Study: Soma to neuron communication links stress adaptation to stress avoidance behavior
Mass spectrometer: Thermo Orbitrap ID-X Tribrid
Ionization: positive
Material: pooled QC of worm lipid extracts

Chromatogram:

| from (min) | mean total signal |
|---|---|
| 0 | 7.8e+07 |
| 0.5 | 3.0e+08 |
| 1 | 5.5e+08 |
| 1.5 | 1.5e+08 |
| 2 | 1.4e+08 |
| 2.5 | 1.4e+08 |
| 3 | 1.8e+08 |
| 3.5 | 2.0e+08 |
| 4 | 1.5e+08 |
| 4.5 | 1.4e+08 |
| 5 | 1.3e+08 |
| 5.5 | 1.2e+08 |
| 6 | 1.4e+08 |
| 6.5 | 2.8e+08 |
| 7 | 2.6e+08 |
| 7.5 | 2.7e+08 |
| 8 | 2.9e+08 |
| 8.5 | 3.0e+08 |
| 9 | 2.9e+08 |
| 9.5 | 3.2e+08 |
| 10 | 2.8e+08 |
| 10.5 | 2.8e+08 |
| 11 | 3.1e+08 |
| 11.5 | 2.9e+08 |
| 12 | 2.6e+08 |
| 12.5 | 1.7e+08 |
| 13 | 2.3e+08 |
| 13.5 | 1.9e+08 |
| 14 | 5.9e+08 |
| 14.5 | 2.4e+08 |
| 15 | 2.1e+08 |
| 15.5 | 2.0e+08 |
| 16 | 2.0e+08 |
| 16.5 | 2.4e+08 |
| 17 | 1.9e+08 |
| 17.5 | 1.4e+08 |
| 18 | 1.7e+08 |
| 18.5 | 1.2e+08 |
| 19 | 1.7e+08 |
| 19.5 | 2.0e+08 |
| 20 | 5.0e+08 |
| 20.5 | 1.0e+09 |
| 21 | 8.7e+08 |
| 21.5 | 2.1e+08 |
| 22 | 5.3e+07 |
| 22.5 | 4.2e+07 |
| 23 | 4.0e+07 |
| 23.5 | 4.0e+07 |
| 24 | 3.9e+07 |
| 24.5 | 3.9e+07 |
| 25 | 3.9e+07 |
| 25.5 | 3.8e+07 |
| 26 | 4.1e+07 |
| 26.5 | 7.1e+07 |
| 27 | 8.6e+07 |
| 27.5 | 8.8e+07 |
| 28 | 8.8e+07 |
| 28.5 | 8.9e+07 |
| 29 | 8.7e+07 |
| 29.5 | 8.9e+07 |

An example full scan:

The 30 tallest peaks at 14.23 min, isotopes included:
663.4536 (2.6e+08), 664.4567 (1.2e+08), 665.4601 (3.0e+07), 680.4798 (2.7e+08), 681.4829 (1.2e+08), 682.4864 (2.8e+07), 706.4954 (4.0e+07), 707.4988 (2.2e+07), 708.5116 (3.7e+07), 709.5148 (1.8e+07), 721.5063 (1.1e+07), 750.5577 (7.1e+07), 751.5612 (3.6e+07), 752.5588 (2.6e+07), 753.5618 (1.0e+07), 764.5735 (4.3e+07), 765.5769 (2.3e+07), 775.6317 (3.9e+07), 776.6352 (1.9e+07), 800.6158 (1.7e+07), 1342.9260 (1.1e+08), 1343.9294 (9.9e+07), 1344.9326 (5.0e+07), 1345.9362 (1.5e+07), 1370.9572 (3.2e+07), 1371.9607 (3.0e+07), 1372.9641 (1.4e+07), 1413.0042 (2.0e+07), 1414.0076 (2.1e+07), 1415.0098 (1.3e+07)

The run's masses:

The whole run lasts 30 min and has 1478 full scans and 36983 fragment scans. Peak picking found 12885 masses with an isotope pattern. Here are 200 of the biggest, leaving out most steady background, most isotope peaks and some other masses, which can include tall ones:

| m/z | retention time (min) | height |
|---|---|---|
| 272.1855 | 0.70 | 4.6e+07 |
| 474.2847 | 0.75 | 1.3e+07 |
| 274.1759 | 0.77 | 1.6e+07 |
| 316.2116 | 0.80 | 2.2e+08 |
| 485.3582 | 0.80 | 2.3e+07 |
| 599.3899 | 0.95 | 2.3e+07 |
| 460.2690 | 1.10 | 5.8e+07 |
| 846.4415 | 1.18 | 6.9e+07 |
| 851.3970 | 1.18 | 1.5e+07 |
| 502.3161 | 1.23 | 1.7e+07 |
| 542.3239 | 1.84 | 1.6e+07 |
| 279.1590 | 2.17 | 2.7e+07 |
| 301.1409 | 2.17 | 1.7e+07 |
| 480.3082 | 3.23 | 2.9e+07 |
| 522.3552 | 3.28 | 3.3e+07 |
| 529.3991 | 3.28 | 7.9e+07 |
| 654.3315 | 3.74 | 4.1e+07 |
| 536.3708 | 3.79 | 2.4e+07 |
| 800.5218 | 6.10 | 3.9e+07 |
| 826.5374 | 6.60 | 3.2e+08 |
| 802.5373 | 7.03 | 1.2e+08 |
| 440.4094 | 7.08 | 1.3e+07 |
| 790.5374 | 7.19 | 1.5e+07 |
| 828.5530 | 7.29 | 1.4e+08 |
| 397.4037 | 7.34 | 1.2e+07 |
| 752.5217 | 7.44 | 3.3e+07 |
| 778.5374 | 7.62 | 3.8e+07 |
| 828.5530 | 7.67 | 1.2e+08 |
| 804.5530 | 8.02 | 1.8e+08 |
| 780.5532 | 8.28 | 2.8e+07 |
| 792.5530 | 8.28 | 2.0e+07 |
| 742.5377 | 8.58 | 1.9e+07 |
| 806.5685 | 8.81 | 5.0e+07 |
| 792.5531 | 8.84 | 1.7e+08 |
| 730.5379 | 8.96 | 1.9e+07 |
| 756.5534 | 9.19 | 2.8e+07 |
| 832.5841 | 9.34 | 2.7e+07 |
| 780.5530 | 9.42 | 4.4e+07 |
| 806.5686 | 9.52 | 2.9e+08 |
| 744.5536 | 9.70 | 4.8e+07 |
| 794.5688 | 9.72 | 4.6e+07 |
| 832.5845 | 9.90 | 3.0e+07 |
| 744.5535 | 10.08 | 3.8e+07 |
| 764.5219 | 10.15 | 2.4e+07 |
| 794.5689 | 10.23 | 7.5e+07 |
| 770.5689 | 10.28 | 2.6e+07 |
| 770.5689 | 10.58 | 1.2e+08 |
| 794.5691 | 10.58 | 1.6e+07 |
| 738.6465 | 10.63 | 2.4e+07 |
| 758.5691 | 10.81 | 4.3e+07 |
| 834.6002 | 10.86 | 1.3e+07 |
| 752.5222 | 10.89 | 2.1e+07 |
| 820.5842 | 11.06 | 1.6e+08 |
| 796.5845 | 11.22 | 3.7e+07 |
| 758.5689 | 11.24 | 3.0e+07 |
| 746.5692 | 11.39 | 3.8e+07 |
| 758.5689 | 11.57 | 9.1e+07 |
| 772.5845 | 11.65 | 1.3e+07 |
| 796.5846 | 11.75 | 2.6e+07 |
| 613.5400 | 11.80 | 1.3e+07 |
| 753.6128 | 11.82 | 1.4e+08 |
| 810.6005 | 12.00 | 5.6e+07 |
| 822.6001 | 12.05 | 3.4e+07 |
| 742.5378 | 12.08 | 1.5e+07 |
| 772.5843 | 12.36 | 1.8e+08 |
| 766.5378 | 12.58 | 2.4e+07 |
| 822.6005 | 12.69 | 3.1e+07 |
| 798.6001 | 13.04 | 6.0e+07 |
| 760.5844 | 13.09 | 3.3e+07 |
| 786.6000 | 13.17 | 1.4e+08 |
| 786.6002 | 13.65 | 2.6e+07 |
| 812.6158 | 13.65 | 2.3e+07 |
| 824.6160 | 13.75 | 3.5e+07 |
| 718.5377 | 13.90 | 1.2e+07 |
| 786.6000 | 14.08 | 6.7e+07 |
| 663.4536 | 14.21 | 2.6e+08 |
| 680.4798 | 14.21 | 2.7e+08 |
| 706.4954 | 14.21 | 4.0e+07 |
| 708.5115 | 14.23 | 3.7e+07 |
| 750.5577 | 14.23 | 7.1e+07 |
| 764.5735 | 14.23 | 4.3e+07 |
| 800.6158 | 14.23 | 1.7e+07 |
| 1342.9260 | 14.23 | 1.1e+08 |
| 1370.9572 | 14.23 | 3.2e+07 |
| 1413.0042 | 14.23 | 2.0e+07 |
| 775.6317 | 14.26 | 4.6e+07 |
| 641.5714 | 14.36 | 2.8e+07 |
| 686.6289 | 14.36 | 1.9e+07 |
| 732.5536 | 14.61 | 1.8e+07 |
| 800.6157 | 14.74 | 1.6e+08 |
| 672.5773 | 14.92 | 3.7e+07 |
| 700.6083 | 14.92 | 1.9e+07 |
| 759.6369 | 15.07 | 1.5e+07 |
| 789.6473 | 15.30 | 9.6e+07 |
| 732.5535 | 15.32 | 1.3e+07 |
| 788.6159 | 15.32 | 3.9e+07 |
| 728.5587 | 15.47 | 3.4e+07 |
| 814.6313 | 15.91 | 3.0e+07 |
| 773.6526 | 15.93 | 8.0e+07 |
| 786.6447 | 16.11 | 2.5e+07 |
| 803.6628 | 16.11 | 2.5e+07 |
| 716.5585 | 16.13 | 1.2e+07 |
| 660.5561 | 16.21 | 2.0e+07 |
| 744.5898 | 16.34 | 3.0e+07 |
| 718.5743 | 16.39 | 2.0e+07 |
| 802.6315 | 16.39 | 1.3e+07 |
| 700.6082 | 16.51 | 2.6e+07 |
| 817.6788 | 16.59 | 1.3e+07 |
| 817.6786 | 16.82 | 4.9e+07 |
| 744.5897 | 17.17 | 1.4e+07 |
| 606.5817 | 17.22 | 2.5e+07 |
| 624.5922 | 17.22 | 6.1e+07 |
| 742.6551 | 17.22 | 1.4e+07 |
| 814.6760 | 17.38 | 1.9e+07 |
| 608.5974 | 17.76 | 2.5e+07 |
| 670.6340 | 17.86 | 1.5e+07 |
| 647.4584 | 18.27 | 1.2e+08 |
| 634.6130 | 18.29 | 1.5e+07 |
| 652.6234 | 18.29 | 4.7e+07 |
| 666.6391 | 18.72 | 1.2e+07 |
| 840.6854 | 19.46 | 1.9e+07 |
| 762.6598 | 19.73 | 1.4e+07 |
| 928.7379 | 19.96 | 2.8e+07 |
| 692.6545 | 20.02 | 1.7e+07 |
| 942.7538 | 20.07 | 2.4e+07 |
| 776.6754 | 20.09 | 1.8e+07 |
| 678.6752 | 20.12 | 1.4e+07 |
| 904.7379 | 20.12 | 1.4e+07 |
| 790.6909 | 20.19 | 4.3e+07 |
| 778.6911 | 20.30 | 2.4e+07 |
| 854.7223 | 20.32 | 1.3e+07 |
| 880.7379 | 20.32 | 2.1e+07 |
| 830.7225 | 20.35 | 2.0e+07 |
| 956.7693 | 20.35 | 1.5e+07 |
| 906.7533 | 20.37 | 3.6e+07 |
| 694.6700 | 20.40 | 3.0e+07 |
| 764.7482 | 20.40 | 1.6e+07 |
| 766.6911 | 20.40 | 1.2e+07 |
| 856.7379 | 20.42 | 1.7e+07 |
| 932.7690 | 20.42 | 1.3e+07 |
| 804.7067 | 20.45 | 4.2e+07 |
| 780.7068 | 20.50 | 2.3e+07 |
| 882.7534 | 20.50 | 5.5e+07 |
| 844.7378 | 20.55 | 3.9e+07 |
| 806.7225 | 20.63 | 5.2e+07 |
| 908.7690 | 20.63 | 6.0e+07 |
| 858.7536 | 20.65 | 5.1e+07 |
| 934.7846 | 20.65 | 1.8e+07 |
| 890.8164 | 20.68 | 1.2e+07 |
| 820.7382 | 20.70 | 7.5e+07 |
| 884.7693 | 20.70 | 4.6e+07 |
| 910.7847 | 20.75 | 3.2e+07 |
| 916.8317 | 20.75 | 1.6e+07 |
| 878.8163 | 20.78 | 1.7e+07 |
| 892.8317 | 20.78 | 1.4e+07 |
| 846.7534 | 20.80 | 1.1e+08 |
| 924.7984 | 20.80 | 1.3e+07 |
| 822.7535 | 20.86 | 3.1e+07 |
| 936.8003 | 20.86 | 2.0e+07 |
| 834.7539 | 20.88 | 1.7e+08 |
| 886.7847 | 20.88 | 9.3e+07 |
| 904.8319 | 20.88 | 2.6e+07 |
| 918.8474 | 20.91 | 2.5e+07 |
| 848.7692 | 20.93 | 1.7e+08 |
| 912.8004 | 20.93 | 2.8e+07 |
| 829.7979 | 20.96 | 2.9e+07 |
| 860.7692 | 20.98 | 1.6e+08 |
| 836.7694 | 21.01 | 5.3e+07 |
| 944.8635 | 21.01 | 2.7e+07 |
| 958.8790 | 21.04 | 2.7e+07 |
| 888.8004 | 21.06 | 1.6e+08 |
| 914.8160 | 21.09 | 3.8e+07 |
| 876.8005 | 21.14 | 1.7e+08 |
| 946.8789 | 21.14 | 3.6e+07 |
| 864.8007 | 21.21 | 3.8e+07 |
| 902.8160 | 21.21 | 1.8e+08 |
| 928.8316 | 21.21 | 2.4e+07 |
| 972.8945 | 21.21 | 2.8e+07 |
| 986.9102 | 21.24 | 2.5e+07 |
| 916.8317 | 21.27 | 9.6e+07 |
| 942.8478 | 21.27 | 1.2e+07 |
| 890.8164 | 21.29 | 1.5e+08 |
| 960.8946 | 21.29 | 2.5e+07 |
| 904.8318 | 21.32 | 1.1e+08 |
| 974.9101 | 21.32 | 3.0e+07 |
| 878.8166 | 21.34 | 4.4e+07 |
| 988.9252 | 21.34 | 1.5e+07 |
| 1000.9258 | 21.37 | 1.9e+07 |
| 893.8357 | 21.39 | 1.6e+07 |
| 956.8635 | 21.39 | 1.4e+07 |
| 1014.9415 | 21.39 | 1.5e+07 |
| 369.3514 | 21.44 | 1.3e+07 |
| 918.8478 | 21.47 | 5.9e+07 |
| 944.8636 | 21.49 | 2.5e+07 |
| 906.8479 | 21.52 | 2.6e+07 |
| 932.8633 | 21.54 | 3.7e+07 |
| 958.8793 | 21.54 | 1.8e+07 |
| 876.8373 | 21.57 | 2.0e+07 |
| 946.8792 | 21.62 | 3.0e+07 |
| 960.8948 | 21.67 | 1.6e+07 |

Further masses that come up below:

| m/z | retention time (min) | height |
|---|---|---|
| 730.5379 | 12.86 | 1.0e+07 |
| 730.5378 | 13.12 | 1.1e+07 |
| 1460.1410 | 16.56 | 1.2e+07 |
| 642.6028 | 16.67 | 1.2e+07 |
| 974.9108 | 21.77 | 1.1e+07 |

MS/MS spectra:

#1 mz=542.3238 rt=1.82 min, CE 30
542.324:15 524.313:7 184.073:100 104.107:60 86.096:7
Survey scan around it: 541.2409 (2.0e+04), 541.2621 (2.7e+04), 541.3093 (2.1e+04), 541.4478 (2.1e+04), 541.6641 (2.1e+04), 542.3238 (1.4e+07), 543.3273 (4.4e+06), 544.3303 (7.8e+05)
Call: Lipid: LPC 20:5 (C28H48NO7P, [M+H]+).
Fragment ions: 542.324 = precursor; 524.313 = C28H47NO6P+; 184.073 = C5H15NO4P+; 104.107 = C5H14NO+; 86.096 = C5H12N+

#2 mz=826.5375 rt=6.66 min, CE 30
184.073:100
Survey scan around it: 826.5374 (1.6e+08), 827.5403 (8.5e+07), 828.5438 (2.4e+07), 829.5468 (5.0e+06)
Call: Lipid PC 40:10 (C48H76NO8P, [M+H]+); chains and positions are not fixed. Confidence 0.99.
Fragment ions: 184.073 = C5H15NO4P+

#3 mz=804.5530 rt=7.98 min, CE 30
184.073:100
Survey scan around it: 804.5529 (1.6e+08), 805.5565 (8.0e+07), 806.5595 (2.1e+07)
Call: Lipid PC 38:7 (C46H78NO8P, [M+H]+); chains and positions are not fixed. Confidence 1.00.
Fragment ions: 184.073 = C5H15NO4P+

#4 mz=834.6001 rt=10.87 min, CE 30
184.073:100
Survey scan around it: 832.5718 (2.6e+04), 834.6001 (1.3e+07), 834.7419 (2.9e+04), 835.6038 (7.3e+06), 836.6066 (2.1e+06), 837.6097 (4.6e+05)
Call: Lipid PC 40:6 (C48H84NO8P, [M+H]+); chains and positions are not fixed. Confidence 0.98.
Fragment ions: 184.073 = C5H15NO4P+

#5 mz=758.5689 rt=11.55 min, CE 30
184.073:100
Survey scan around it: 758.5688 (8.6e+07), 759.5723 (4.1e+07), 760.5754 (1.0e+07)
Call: Lipid PC 34:2 (C42H80NO8P, [M+H]+); chains and positions are not fixed. Confidence 0.99.
Fragment ions: 184.073 = C5H15NO4P+

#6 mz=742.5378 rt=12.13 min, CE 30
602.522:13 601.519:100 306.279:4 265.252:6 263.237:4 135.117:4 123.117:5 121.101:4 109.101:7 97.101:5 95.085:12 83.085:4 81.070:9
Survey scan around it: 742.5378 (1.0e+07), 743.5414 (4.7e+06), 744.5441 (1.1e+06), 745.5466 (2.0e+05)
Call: [M+H]+ of PE 36:3, C41H76NO8P (rule-based lipid annotation).
Fragment ions: 601.519 = C39H69O4+; 306.279 = C20H36NO+; 265.252 = C18H33O+; 263.237 = C18H31O+; 135.117 = C10H15+; 123.117 = C9H15+; 121.101 = C9H13+; 109.101 = C8H13+; 97.101 = C7H13+; 95.085 = C7H11+; 83.085 = C6H11+; 81.070 = C6H9+

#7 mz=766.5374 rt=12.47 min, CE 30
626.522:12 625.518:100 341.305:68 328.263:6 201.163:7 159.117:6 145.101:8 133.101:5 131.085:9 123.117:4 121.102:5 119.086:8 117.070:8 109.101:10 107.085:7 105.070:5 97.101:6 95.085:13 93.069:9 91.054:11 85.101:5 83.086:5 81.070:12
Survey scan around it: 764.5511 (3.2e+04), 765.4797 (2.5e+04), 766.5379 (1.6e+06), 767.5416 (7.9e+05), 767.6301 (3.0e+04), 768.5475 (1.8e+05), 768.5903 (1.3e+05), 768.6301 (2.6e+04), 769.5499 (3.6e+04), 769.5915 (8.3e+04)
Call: Level 3: PE 38:5 | C43H76NO8P | [M+H]+.
Fragment ions: 625.518 = C41H69O4+; 341.305 = C21H41O3+; 328.263 = C22H34NO+; 201.163 = C15H21+; 159.117 = C12H15+; 145.101 = C11H13+; 133.101 = C10H13+; 131.085 = C10H11+; 123.117 = C9H15+; 121.102 = C9H13+; 119.086 = C9H11+; 117.070 = C9H9+; 109.101 = C8H13+; 107.085 = C8H11+; 105.070 = C8H9+; 97.101 = C7H13+; 95.085 = C7H11+; 93.069 = C7H9+; 91.054 = C7H7+; 85.101 = C6H13+; 83.086 = C6H11+; 81.070 = C6H9+

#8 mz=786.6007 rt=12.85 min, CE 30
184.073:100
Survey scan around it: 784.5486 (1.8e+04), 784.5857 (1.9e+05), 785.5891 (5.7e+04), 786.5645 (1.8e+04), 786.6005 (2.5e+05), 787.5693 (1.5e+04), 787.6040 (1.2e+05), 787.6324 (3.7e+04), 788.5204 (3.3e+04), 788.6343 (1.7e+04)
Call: Fragments are those of a phosphatidylcholine. Mass fits PC 36:2, C44H84NO8P, as [M+H]+. Sum composition; the individual chains are not resolved.
Fragment ions: 184.073 = C5H15NO4P+

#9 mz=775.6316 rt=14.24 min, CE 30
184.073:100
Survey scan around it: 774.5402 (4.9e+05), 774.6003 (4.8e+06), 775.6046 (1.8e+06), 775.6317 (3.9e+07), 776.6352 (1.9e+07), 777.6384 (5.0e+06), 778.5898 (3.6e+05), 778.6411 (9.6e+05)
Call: Probably SM 38:1;O3, C43H88N2O7P, as [M]+. Confidence 0.85.
Fragment ions: 184.073 = C5H15NO4P+

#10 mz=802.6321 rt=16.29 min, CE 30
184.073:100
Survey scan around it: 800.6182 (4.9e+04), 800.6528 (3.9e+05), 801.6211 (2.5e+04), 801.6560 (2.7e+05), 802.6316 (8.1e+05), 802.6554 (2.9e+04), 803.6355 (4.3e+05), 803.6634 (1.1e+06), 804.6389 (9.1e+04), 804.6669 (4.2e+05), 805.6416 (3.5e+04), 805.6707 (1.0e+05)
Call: Lipid PC 37:1 (C45H88NO8P, [M+H]+); chains and positions are not fixed. Confidence 1.00.
Fragment ions: 184.073 = C5H15NO4P+

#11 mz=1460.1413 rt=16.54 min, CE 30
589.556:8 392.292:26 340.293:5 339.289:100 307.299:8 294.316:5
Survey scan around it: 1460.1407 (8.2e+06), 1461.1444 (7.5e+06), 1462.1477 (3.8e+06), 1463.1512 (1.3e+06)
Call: Probably PE O-36:2, C41H80NO7P, as [2M+H]+. This ion alone may not settle the call. Confidence 0.86.
Fragment ions: 392.292 = C20H43NO4P+; 339.289 = C21H39O3+; 307.299 = C21H39O+; 294.316 = C20H40N+

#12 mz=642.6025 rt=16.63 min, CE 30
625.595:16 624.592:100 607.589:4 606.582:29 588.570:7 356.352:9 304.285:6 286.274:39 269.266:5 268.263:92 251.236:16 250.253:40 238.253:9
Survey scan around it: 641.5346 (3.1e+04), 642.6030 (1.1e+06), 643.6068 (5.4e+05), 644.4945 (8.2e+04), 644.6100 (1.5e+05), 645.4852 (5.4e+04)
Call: Lipid Cer 39:0;O4 (C39H79NO5, [M+H]+); chains and positions are not fixed. Confidence 0.99.
Fragment ions: 624.592 = C39H78NO4+; 606.582 = C39H76NO3+; 588.570 = C39H74NO2+; 356.352 = C22H46NO2+; 286.274 = C17H36NO2+; 268.263 = C17H34NO+; 251.236 = C17H31O+; 250.253 = C17H32N+; 238.253 = C16H32N+

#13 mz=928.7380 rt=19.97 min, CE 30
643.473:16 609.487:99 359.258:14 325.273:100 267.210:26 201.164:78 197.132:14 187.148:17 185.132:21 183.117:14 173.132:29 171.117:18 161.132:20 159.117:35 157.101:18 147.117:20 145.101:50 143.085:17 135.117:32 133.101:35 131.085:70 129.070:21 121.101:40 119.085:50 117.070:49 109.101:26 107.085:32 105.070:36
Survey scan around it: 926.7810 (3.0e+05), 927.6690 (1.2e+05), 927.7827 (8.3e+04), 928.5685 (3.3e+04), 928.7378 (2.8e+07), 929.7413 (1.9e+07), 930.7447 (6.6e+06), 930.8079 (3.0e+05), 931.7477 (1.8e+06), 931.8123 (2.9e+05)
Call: triacylglycerol; TG 57:11; C60H94O6; [M+NH4]+.
Fragment ions: 643.473 = C43H63O4+; 609.487 = C40H65O4+; 325.273 = C20H37O3+; 267.210 = C20H27+; 201.164 = C15H21+; 197.132 = C15H17+; 187.148 = C14H19+; 185.132 = C14H17+; 183.117 = C14H15+; 173.132 = C13H17+; 171.117 = C13H15+; 161.132 = C12H17+; 159.117 = C12H15+; 157.101 = C12H13+; 147.117 = C11H15+; 145.101 = C11H13+; 143.085 = C11H11+; 135.117 = C10H15+; 133.101 = C10H13+; 131.085 = C10H11+; 129.070 = C10H9+; 121.101 = C9H13+; 119.085 = C9H11+; 117.070 = C9H9+; 109.101 = C8H13+; 107.085 = C8H11+; 105.070 = C8H9+

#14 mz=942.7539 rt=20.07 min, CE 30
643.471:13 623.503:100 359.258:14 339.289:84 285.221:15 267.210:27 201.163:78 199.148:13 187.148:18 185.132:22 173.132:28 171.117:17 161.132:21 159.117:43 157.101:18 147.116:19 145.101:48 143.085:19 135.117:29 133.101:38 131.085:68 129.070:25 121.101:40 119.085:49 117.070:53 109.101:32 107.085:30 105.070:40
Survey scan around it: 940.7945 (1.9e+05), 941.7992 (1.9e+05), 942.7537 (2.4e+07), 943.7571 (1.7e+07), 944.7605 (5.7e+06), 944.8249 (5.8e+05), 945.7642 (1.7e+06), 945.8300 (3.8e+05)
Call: [M+NH4]+ of TG 58:11, C61H96O6 (rule-based lipid annotation).
Fragment ions: 643.471 = C43H63O4+; 623.503 = C41H67O4+; 359.258 = C23H35O3+; 339.289 = C21H39O3+; 285.221 = C20H29O+; 267.210 = C20H27+; 201.163 = C15H21+; 199.148 = C15H19+; 187.148 = C14H19+; 185.132 = C14H17+; 173.132 = C13H17+; 171.117 = C13H15+; 161.132 = C12H17+; 159.117 = C12H15+; 157.101 = C12H13+; 147.116 = C11H15+; 145.101 = C11H13+; 143.085 = C11H11+; 135.117 = C10H15+; 133.101 = C10H13+; 131.085 = C10H11+; 129.070 = C10H9+; 121.101 = C9H13+; 119.085 = C9H11+; 117.070 = C9H9+; 109.101 = C8H13+; 107.085 = C8H11+; 105.070 = C8H9+

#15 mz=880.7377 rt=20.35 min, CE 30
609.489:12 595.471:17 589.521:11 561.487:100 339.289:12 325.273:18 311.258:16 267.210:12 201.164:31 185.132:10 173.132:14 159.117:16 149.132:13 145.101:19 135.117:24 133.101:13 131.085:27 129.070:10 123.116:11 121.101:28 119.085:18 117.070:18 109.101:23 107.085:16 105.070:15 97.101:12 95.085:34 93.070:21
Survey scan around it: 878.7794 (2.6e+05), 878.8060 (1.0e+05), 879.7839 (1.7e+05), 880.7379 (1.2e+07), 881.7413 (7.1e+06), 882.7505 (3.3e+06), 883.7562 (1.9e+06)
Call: [M+NH4]+ of TG 53:7, C56H94O6 (rule-based lipid annotation). Only the total of carbons and double bonds is known.
Fragment ions: 595.471 = C39H63O4+; 589.521 = C41H67NO+•; 561.487 = C36H65O4+; 339.289 = C21H39O3+; 325.273 = C20H37O3+; 311.258 = C19H35O3+; 267.210 = C20H27+; 201.164 = C15H21+; 185.132 = C14H17+; 173.132 = C13H17+; 159.117 = C12H15+; 149.132 = C11H17+; 145.101 = C11H13+; 135.117 = C10H15+; 133.101 = C10H13+; 131.085 = C10H11+; 129.070 = C10H9+; 123.116 = C9H15+; 121.101 = C9H13+; 119.085 = C9H11+; 117.070 = C9H9+; 109.101 = C8H13+; 107.085 = C8H11+; 105.070 = C8H9+; 97.101 = C7H13+; 95.085 = C7H11+; 93.070 = C7H9+

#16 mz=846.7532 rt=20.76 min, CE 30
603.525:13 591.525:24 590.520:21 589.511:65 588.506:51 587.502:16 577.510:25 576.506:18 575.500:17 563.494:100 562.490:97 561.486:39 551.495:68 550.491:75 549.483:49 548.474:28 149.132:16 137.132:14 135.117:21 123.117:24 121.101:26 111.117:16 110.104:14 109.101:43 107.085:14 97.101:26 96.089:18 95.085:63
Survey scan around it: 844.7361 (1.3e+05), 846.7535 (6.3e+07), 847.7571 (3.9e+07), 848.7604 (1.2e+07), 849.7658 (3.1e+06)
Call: triacylglycerol; TG 50:3; C53H96O6; [M+NH4]+.
Fragment ions: 587.502 = C38H67O4+; 561.486 = C36H65O4+; 149.132 = C11H17+; 137.132 = C10H17+; 135.117 = C10H15+; 123.117 = C9H15+; 121.101 = C9H13+; 111.117 = C8H15+; 109.101 = C8H13+; 107.085 = C8H11+; 97.101 = C7H13+; 95.085 = C7H11+

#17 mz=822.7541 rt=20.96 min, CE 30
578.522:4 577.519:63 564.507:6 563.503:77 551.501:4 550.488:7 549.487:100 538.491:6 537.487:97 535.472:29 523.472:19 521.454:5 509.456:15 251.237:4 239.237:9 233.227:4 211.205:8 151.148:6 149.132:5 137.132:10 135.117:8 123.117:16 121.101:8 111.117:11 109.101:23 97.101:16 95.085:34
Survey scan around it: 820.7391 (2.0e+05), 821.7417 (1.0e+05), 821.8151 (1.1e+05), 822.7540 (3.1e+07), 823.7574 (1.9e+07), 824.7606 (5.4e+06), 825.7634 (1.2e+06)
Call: Lipid: TG 48:1 (C51H96O6, [M+NH4]+).
Fragment ions: 577.519 = C37H69O4+; 563.503 = C36H67O4+; 551.501 = C35H67O4+; 549.487 = C35H65O4+; 537.487 = C34H65O4+; 535.472 = C34H63O4+; 523.472 = C33H63O4+; 521.454 = C33H61O4+; 509.456 = C32H61O4+; 251.237 = C17H31O+; 239.237 = C16H31O+; 233.227 = C17H29+; 211.205 = C14H27O+; 151.148 = C11H19+; 149.132 = C11H17+; 137.132 = C10H17+; 135.117 = C10H15+; 123.117 = C9H15+; 121.101 = C9H13+; 111.117 = C8H15+; 109.101 = C8H13+; 97.101 = C7H13+; 95.085 = C7H11+

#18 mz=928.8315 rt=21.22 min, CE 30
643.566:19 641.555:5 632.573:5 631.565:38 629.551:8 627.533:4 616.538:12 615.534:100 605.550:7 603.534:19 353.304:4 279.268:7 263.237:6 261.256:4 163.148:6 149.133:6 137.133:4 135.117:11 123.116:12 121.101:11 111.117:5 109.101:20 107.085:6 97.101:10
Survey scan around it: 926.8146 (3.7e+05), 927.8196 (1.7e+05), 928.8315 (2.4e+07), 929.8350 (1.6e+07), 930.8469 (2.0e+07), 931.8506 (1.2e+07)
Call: [M+NH4]+ of TG 56:4, C59H106O6 (rule-based lipid annotation).
Fragment ions: 643.566 = C42H75O4+; 631.565 = C41H75O4+; 627.533 = C41H71O4+; 615.534 = C40H71O4+; 605.550 = C39H73O4+; 603.534 = C39H71O4+; 353.304 = C22H41O3+; 279.268 = C19H35O+; 263.237 = C18H31O+; 163.148 = C12H19+; 149.133 = C11H17+; 137.133 = C10H17+; 135.117 = C10H15+; 123.116 = C9H15+; 121.101 = C9H13+; 111.117 = C8H15+; 109.101 = C8H13+; 107.085 = C8H11+; 97.101 = C7H13+

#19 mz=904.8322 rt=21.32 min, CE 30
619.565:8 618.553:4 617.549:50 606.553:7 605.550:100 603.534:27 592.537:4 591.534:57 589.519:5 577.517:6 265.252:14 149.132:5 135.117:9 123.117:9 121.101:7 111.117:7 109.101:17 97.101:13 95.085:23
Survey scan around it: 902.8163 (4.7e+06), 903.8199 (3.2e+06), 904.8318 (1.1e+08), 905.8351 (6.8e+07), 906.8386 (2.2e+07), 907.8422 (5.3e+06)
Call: Level 3: TG 54:2 | C57H106O6 | [M+NH4]+.
Fragment ions: 619.565 = C40H75O4+; 617.549 = C40H73O4+; 605.550 = C39H73O4+; 603.534 = C39H71O4+; 591.534 = C38H71O4+; 589.519 = C38H69O4+; 577.517 = C37H69O4+; 265.252 = C18H33O+; 149.132 = C11H17+; 135.117 = C10H15+; 123.117 = C9H15+; 121.101 = C9H13+; 111.117 = C8H15+; 109.101 = C8H13+; 97.101 = C7H13+; 95.085 = C7H11+

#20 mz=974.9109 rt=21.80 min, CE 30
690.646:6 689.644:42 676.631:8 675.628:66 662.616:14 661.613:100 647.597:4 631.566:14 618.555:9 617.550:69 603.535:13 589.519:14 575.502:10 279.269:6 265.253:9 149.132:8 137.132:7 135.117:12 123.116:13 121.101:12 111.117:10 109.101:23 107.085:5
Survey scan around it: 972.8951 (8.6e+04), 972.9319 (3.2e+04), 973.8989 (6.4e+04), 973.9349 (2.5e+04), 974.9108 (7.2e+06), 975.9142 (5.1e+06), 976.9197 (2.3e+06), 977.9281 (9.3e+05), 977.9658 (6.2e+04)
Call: Lipid: TG 59:2 (C62H116O6, [M+NH4]+).
Fragment ions: 689.644 = C45H85O4+; 675.628 = C44H83O4+; 661.613 = C43H81O4+; 647.597 = C42H79O4+; 631.566 = C41H75O4+; 617.550 = C40H73O4+; 603.535 = C39H71O4+; 589.519 = C38H69O4+; 575.502 = C37H67O4+; 279.269 = C19H35O+; 265.253 = C18H33O+; 149.132 = C11H17+; 137.132 = C10H17+; 135.117 = C10H15+; 123.116 = C9H15+; 121.101 = C9H13+; 111.117 = C8H15+; 109.101 = C8H13+; 107.085 = C8H11+

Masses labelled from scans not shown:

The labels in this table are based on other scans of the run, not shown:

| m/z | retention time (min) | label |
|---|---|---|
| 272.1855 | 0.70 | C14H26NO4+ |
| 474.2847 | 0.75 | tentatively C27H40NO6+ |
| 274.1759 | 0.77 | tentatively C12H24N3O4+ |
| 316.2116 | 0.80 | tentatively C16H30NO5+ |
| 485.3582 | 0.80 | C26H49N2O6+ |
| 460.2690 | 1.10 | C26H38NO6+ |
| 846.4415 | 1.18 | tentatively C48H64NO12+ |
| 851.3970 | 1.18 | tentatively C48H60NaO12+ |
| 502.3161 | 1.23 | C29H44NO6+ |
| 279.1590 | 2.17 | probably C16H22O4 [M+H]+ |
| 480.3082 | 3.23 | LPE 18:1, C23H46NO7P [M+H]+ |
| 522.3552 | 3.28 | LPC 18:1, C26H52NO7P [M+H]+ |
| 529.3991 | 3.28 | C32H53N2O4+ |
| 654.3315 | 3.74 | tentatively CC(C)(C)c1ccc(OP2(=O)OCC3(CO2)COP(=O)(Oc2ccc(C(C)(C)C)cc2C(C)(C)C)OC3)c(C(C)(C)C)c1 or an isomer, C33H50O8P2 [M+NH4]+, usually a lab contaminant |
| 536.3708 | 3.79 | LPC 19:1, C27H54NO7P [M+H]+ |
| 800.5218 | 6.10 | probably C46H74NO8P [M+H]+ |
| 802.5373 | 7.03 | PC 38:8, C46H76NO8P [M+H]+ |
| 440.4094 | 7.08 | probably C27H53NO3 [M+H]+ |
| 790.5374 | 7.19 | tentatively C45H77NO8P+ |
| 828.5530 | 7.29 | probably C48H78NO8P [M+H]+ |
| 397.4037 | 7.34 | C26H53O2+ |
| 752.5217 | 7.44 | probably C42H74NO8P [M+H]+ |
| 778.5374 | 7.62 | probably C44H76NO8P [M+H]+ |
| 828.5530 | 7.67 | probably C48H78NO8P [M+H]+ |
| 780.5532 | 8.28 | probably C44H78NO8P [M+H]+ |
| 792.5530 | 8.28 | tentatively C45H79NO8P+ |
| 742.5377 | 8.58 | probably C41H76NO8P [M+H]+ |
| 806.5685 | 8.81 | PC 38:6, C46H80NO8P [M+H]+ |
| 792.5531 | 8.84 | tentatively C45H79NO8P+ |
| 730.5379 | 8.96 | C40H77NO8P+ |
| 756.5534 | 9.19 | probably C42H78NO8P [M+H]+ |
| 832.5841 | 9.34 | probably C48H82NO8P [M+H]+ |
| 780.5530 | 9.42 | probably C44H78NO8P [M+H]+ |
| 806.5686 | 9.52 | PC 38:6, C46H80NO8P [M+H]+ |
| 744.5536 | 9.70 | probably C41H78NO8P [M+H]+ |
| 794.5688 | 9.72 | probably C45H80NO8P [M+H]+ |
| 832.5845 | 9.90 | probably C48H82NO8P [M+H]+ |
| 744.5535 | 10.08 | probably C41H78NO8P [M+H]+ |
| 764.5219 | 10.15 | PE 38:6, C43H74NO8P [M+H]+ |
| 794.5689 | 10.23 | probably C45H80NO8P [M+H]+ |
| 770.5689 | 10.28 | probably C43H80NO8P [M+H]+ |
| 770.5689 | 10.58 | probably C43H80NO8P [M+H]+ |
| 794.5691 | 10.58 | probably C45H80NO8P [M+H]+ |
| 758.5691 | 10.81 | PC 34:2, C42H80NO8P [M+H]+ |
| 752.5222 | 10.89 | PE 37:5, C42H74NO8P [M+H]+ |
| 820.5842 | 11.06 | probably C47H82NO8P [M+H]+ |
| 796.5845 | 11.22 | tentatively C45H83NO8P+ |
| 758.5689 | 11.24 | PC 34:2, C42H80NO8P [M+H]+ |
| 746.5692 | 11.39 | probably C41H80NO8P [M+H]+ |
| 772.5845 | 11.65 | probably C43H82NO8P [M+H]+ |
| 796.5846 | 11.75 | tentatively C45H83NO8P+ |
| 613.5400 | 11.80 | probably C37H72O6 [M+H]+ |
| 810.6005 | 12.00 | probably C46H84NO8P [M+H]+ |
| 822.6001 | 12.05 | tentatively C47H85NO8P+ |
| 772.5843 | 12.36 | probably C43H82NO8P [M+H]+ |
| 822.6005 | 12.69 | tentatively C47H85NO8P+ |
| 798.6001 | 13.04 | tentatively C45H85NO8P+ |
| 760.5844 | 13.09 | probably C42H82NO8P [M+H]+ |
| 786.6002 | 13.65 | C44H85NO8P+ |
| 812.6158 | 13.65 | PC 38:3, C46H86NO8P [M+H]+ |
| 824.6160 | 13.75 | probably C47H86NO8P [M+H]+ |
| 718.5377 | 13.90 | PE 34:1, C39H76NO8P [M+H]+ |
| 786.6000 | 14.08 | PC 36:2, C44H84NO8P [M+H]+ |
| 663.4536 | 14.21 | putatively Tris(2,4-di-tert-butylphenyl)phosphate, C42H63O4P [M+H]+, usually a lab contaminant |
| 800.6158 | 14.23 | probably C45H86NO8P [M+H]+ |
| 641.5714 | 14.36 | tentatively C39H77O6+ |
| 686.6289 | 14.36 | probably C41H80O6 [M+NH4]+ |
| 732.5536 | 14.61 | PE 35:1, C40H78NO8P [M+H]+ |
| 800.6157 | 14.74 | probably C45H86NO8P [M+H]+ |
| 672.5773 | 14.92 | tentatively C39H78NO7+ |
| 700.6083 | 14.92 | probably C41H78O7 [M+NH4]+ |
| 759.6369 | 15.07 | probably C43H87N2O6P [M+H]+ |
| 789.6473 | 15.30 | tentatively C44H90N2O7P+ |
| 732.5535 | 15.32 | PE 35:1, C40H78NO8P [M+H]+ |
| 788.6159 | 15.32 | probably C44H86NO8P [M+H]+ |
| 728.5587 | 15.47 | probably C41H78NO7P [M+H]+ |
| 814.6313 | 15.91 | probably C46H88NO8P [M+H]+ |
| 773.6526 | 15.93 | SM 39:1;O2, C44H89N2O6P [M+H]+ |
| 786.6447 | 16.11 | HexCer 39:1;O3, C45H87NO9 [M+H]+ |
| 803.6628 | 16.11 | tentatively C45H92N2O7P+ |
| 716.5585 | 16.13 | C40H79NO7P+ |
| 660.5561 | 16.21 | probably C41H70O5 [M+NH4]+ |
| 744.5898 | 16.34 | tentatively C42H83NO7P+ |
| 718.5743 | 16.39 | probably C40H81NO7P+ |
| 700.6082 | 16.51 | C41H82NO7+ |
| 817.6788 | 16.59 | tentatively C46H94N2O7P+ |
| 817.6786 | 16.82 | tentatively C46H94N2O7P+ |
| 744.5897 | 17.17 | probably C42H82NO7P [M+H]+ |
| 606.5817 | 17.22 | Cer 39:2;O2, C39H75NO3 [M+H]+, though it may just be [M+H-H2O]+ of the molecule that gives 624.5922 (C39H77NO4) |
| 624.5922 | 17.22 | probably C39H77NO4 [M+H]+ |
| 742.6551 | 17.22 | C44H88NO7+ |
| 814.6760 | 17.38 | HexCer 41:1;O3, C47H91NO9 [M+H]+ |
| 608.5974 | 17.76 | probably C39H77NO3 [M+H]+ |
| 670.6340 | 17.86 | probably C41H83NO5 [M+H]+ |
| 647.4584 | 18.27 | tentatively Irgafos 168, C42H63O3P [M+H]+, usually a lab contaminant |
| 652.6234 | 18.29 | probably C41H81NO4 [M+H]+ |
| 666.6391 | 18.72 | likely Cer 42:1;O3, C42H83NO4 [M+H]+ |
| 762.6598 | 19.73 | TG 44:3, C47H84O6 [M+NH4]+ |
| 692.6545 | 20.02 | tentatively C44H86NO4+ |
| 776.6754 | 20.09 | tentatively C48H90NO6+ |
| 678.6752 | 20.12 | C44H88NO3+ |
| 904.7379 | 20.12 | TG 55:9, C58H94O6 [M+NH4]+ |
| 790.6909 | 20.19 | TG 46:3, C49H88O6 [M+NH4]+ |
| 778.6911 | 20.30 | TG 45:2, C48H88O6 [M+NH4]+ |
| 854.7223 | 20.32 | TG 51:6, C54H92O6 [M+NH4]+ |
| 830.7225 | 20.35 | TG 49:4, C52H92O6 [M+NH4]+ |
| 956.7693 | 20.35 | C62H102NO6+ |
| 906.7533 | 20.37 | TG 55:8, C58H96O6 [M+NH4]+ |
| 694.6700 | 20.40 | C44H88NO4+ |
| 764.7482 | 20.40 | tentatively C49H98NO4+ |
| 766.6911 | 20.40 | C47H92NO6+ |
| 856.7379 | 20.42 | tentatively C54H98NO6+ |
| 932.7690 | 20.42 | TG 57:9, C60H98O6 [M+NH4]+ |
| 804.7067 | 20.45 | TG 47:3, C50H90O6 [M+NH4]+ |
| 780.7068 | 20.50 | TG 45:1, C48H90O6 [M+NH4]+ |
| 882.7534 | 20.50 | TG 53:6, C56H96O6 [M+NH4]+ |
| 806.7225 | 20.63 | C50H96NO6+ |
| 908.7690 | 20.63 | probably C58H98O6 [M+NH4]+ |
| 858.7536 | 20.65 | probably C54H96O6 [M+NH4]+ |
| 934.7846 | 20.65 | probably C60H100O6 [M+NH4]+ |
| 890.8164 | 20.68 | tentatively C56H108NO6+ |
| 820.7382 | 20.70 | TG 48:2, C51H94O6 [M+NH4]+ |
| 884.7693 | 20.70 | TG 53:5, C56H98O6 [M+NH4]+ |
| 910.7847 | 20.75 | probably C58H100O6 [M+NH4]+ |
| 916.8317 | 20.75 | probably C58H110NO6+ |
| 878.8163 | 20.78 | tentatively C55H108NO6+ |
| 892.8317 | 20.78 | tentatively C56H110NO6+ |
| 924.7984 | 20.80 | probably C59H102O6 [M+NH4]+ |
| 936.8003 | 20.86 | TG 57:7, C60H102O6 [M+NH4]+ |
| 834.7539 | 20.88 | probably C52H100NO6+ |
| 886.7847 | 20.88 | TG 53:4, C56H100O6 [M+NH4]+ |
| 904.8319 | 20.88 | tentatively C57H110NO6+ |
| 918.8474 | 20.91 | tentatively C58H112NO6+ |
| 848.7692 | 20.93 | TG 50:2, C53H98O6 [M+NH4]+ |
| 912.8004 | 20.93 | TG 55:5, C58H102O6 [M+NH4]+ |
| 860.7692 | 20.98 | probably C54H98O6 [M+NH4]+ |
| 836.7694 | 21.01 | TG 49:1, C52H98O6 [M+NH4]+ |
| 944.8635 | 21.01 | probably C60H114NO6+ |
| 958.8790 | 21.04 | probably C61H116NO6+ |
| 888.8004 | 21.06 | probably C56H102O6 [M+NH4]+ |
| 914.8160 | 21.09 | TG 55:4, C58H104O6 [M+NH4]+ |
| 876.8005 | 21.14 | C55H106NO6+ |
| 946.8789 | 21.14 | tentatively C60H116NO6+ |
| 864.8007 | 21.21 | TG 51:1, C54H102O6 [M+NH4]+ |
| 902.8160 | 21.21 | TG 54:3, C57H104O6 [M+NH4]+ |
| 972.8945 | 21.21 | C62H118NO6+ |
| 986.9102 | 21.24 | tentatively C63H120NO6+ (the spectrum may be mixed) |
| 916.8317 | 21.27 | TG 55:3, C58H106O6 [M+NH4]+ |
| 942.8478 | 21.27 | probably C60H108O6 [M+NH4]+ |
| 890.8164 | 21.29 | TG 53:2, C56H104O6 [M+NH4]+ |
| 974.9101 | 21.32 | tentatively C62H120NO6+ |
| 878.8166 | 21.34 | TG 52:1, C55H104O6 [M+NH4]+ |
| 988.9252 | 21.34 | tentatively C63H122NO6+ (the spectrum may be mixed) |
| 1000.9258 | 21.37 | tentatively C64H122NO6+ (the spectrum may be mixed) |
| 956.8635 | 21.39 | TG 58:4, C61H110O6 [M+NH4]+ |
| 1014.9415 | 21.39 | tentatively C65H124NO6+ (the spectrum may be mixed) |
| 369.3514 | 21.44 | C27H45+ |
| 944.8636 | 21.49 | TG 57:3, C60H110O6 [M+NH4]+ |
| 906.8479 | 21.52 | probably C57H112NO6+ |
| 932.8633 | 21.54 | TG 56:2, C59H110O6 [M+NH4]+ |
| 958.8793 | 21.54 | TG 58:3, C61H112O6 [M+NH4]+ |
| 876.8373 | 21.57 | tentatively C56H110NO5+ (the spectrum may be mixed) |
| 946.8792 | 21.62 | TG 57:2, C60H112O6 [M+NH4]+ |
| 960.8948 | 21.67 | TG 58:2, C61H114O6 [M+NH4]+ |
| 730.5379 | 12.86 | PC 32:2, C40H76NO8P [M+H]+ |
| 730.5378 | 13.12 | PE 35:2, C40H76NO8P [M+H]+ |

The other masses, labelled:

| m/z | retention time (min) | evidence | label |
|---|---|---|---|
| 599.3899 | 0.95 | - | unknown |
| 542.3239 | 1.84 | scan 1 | LPC 20:5, C28H48NO7P [M+H]+ |
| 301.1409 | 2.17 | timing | probably [M+Na]+ of the molecule that gives 279.1590 (C16H22O4) |
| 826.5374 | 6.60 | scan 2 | PC 40:10, C48H76NO8P [M+H]+ |
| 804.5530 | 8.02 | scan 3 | PC 38:7, C46H78NO8P [M+H]+ |
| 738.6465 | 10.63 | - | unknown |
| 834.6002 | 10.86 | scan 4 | PC 40:6, C48H84NO8P [M+H]+ |
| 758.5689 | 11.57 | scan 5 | PC 34:2, C42H80NO8P [M+H]+ |
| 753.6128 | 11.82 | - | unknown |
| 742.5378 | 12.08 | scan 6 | PE 36:3, C41H76NO8P [M+H]+ |
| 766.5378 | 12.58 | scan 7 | PE 38:5, C43H76NO8P [M+H]+ |
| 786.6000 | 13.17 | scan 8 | PC 36:2, C44H84NO8P [M+H]+ |
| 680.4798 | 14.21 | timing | probably [M+NH4]+ of the molecule that gives 663.4536 (putatively Tris(2,4-di-tert-butylphenyl)phosphate), usually a lab contaminant |
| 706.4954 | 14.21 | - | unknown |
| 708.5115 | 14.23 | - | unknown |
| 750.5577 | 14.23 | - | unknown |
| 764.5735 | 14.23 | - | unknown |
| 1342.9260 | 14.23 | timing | probably [2M+NH4]+ of the molecule that gives 663.4536 (putatively Tris(2,4-di-tert-butylphenyl)phosphate), usually a lab contaminant |
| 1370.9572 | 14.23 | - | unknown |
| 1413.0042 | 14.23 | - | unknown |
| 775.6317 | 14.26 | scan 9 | likely SM 38:1;O3, C43H88N2O7P [M]+ |
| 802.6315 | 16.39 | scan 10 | PC 37:1, C45H88NO8P [M+H]+ |
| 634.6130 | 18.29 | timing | probably [M+H-H2O]+ of the molecule that gives 652.6234 (C41H81NO4) |
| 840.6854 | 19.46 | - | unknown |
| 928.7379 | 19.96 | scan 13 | TG 57:11, C60H94O6 [M+NH4]+ |
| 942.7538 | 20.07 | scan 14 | TG 58:11, C61H96O6 [M+NH4]+ |
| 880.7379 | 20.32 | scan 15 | TG 53:7, C56H94O6 [M+NH4]+ |
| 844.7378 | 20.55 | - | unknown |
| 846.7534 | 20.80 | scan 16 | TG 50:3, C53H96O6 [M+NH4]+ |
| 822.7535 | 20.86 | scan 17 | TG 48:1, C51H96O6 [M+NH4]+ |
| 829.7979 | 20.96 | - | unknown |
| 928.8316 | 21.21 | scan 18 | TG 56:4, C59H106O6 [M+NH4]+ |
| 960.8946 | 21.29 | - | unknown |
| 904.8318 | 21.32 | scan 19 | TG 54:2, C57H106O6 [M+NH4]+ |
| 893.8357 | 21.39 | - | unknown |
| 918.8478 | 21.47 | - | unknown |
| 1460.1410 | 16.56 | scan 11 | likely PE O-36:2, C41H80NO7P [2M+H]+ |
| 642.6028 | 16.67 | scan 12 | Cer 39:0;O4, C39H79NO5 [M+H]+ |
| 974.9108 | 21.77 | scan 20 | TG 59:2, C62H116O6 [M+NH4]+ |

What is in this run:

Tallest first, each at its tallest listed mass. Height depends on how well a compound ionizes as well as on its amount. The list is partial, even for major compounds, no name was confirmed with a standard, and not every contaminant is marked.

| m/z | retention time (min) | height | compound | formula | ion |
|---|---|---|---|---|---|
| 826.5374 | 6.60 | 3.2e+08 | PC 40:10 | C48H76NO8P | [M+H]+ |
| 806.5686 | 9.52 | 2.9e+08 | PC 38:6 | C46H80NO8P | [M+H]+ |
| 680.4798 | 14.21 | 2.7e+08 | putatively Tris(2,4-di-tert-butylphenyl)phosphate, usually a lab contaminant | C42H63O4P | probably [M+NH4]+ |
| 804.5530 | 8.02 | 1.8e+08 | PC 38:7 | C46H78NO8P | [M+H]+ |
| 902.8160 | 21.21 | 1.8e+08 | TG 54:3 | C57H104O6 | [M+NH4]+ |
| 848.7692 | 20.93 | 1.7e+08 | TG 50:2 | C53H98O6 | [M+NH4]+ |
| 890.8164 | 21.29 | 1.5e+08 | TG 53:2 | C56H104O6 | [M+NH4]+ |
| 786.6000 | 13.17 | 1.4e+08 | PC 36:2 | C44H84NO8P | [M+H]+ |
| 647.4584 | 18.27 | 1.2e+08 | tentatively Irgafos 168, usually a lab contaminant | C42H63O3P | [M+H]+ |
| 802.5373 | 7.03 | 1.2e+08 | PC 38:8 | C46H76NO8P | [M+H]+ |
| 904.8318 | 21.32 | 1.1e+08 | TG 54:2 | C57H106O6 | [M+NH4]+ |
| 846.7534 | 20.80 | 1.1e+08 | TG 50:3 | C53H96O6 | [M+NH4]+ |
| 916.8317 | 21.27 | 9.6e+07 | TG 55:3 | C58H106O6 | [M+NH4]+ |
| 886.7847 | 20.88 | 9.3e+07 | TG 53:4 | C56H100O6 | [M+NH4]+ |
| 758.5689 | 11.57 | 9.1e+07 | PC 34:2 | C42H80NO8P | [M+H]+ |
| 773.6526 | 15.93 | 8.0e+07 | SM 39:1;O2 | C44H89N2O6P | [M+H]+ |
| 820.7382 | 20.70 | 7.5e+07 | TG 48:2 | C51H94O6 | [M+NH4]+ |
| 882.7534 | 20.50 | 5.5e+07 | TG 53:6 | C56H96O6 | [M+NH4]+ |
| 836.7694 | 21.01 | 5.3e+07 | TG 49:1 | C52H98O6 | [M+NH4]+ |
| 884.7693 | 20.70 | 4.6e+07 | TG 53:5 | C56H98O6 | [M+NH4]+ |
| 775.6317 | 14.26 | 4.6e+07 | likely SM 38:1;O3 | C43H88N2O7P | [M]+ |
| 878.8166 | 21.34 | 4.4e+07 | TG 52:1 | C55H104O6 | [M+NH4]+ |
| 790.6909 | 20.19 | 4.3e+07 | TG 46:3 | C49H88O6 | [M+NH4]+ |
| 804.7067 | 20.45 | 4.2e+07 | TG 47:3 | C50H90O6 | [M+NH4]+ |
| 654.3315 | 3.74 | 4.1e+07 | tentatively CC(C)(C)c1ccc(OP2(=O)OCC3(CO2)COP(=O)(Oc2ccc(C(C)(C)C)cc2C(C)(C)C)OC3)c(C(C)(C)C)c1 or an isomer, usually a lab contaminant | C33H50O8P2 | [M+NH4]+ |
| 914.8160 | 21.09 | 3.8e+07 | TG 55:4 | C58H104O6 | [M+NH4]+ |
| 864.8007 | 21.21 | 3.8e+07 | TG 51:1 | C54H102O6 | [M+NH4]+ |
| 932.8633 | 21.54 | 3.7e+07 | TG 56:2 | C59H110O6 | [M+NH4]+ |
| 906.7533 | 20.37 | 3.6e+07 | TG 55:8 | C58H96O6 | [M+NH4]+ |
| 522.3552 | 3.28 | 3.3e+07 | LPC 18:1 | C26H52NO7P | [M+H]+ |
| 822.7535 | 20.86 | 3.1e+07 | TG 48:1 | C51H96O6 | [M+NH4]+ |
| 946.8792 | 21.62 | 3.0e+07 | TG 57:2 | C60H112O6 | [M+NH4]+ |
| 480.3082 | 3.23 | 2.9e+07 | LPE 18:1 | C23H46NO7P | [M+H]+ |
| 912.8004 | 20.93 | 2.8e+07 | TG 55:5 | C58H102O6 | [M+NH4]+ |
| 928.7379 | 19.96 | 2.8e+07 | TG 57:11 | C60H94O6 | [M+NH4]+ |
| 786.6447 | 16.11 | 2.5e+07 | HexCer 39:1;O3 | C45H87NO9 | [M+H]+ |
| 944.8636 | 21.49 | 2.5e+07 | TG 57:3 | C60H110O6 | [M+NH4]+ |
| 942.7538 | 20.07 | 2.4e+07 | TG 58:11 | C61H96O6 | [M+NH4]+ |
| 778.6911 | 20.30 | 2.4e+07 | TG 45:2 | C48H88O6 | [M+NH4]+ |
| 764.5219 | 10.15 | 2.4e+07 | PE 38:6 | C43H74NO8P | [M+H]+ |
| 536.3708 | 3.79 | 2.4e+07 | LPC 19:1 | C27H54NO7P | [M+H]+ |
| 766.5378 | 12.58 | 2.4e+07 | PE 38:5 | C43H76NO8P | [M+H]+ |
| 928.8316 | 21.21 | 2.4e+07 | TG 56:4 | C59H106O6 | [M+NH4]+ |
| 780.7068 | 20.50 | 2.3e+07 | TG 45:1 | C48H90O6 | [M+NH4]+ |
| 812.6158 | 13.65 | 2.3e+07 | PC 38:3 | C46H86NO8P | [M+H]+ |
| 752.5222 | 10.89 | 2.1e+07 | PE 37:5 | C42H74NO8P | [M+H]+ |
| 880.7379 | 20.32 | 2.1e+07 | TG 53:7 | C56H94O6 | [M+NH4]+ |
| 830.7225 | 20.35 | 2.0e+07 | TG 49:4 | C52H92O6 | [M+NH4]+ |
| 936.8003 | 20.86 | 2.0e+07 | TG 57:7 | C60H102O6 | [M+NH4]+ |
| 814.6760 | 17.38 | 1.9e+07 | HexCer 41:1;O3 | C47H91NO9 | [M+H]+ |
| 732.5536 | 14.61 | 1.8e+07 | PE 35:1 | C40H78NO8P | [M+H]+ |
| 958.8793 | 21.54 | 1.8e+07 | TG 58:3 | C61H112O6 | [M+NH4]+ |
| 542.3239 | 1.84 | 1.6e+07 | LPC 20:5 | C28H48NO7P | [M+H]+ |
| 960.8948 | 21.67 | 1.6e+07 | TG 58:2 | C61H114O6 | [M+NH4]+ |
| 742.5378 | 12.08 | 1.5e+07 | PE 36:3 | C41H76NO8P | [M+H]+ |
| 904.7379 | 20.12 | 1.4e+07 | TG 55:9 | C58H94O6 | [M+NH4]+ |
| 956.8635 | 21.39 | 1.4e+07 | TG 58:4 | C61H110O6 | [M+NH4]+ |
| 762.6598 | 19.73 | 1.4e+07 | TG 44:3 | C47H84O6 | [M+NH4]+ |
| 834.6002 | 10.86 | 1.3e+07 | PC 40:6 | C48H84NO8P | [M+H]+ |
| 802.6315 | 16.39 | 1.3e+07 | PC 37:1 | C45H88NO8P | [M+H]+ |
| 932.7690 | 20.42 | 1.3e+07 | TG 57:9 | C60H98O6 | [M+NH4]+ |
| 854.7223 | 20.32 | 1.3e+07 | TG 51:6 | C54H92O6 | [M+NH4]+ |
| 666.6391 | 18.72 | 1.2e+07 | likely Cer 42:1;O3 | C42H83NO4 | [M+H]+ |
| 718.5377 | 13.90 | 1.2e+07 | PE 34:1 | C39H76NO8P | [M+H]+ |
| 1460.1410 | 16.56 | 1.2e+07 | likely PE O-36:2 | C41H80NO7P | [2M+H]+ |
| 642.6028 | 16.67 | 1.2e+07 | Cer 39:0;O4 | C39H79NO5 | [M+H]+ |
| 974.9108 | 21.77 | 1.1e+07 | TG 59:2 | C62H116O6 | [M+NH4]+ |
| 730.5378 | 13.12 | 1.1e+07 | PE 35:2 | C40H76NO8P | [M+H]+ |
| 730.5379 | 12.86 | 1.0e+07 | PC 32:2 | C40H76NO8P | [M+H]+ |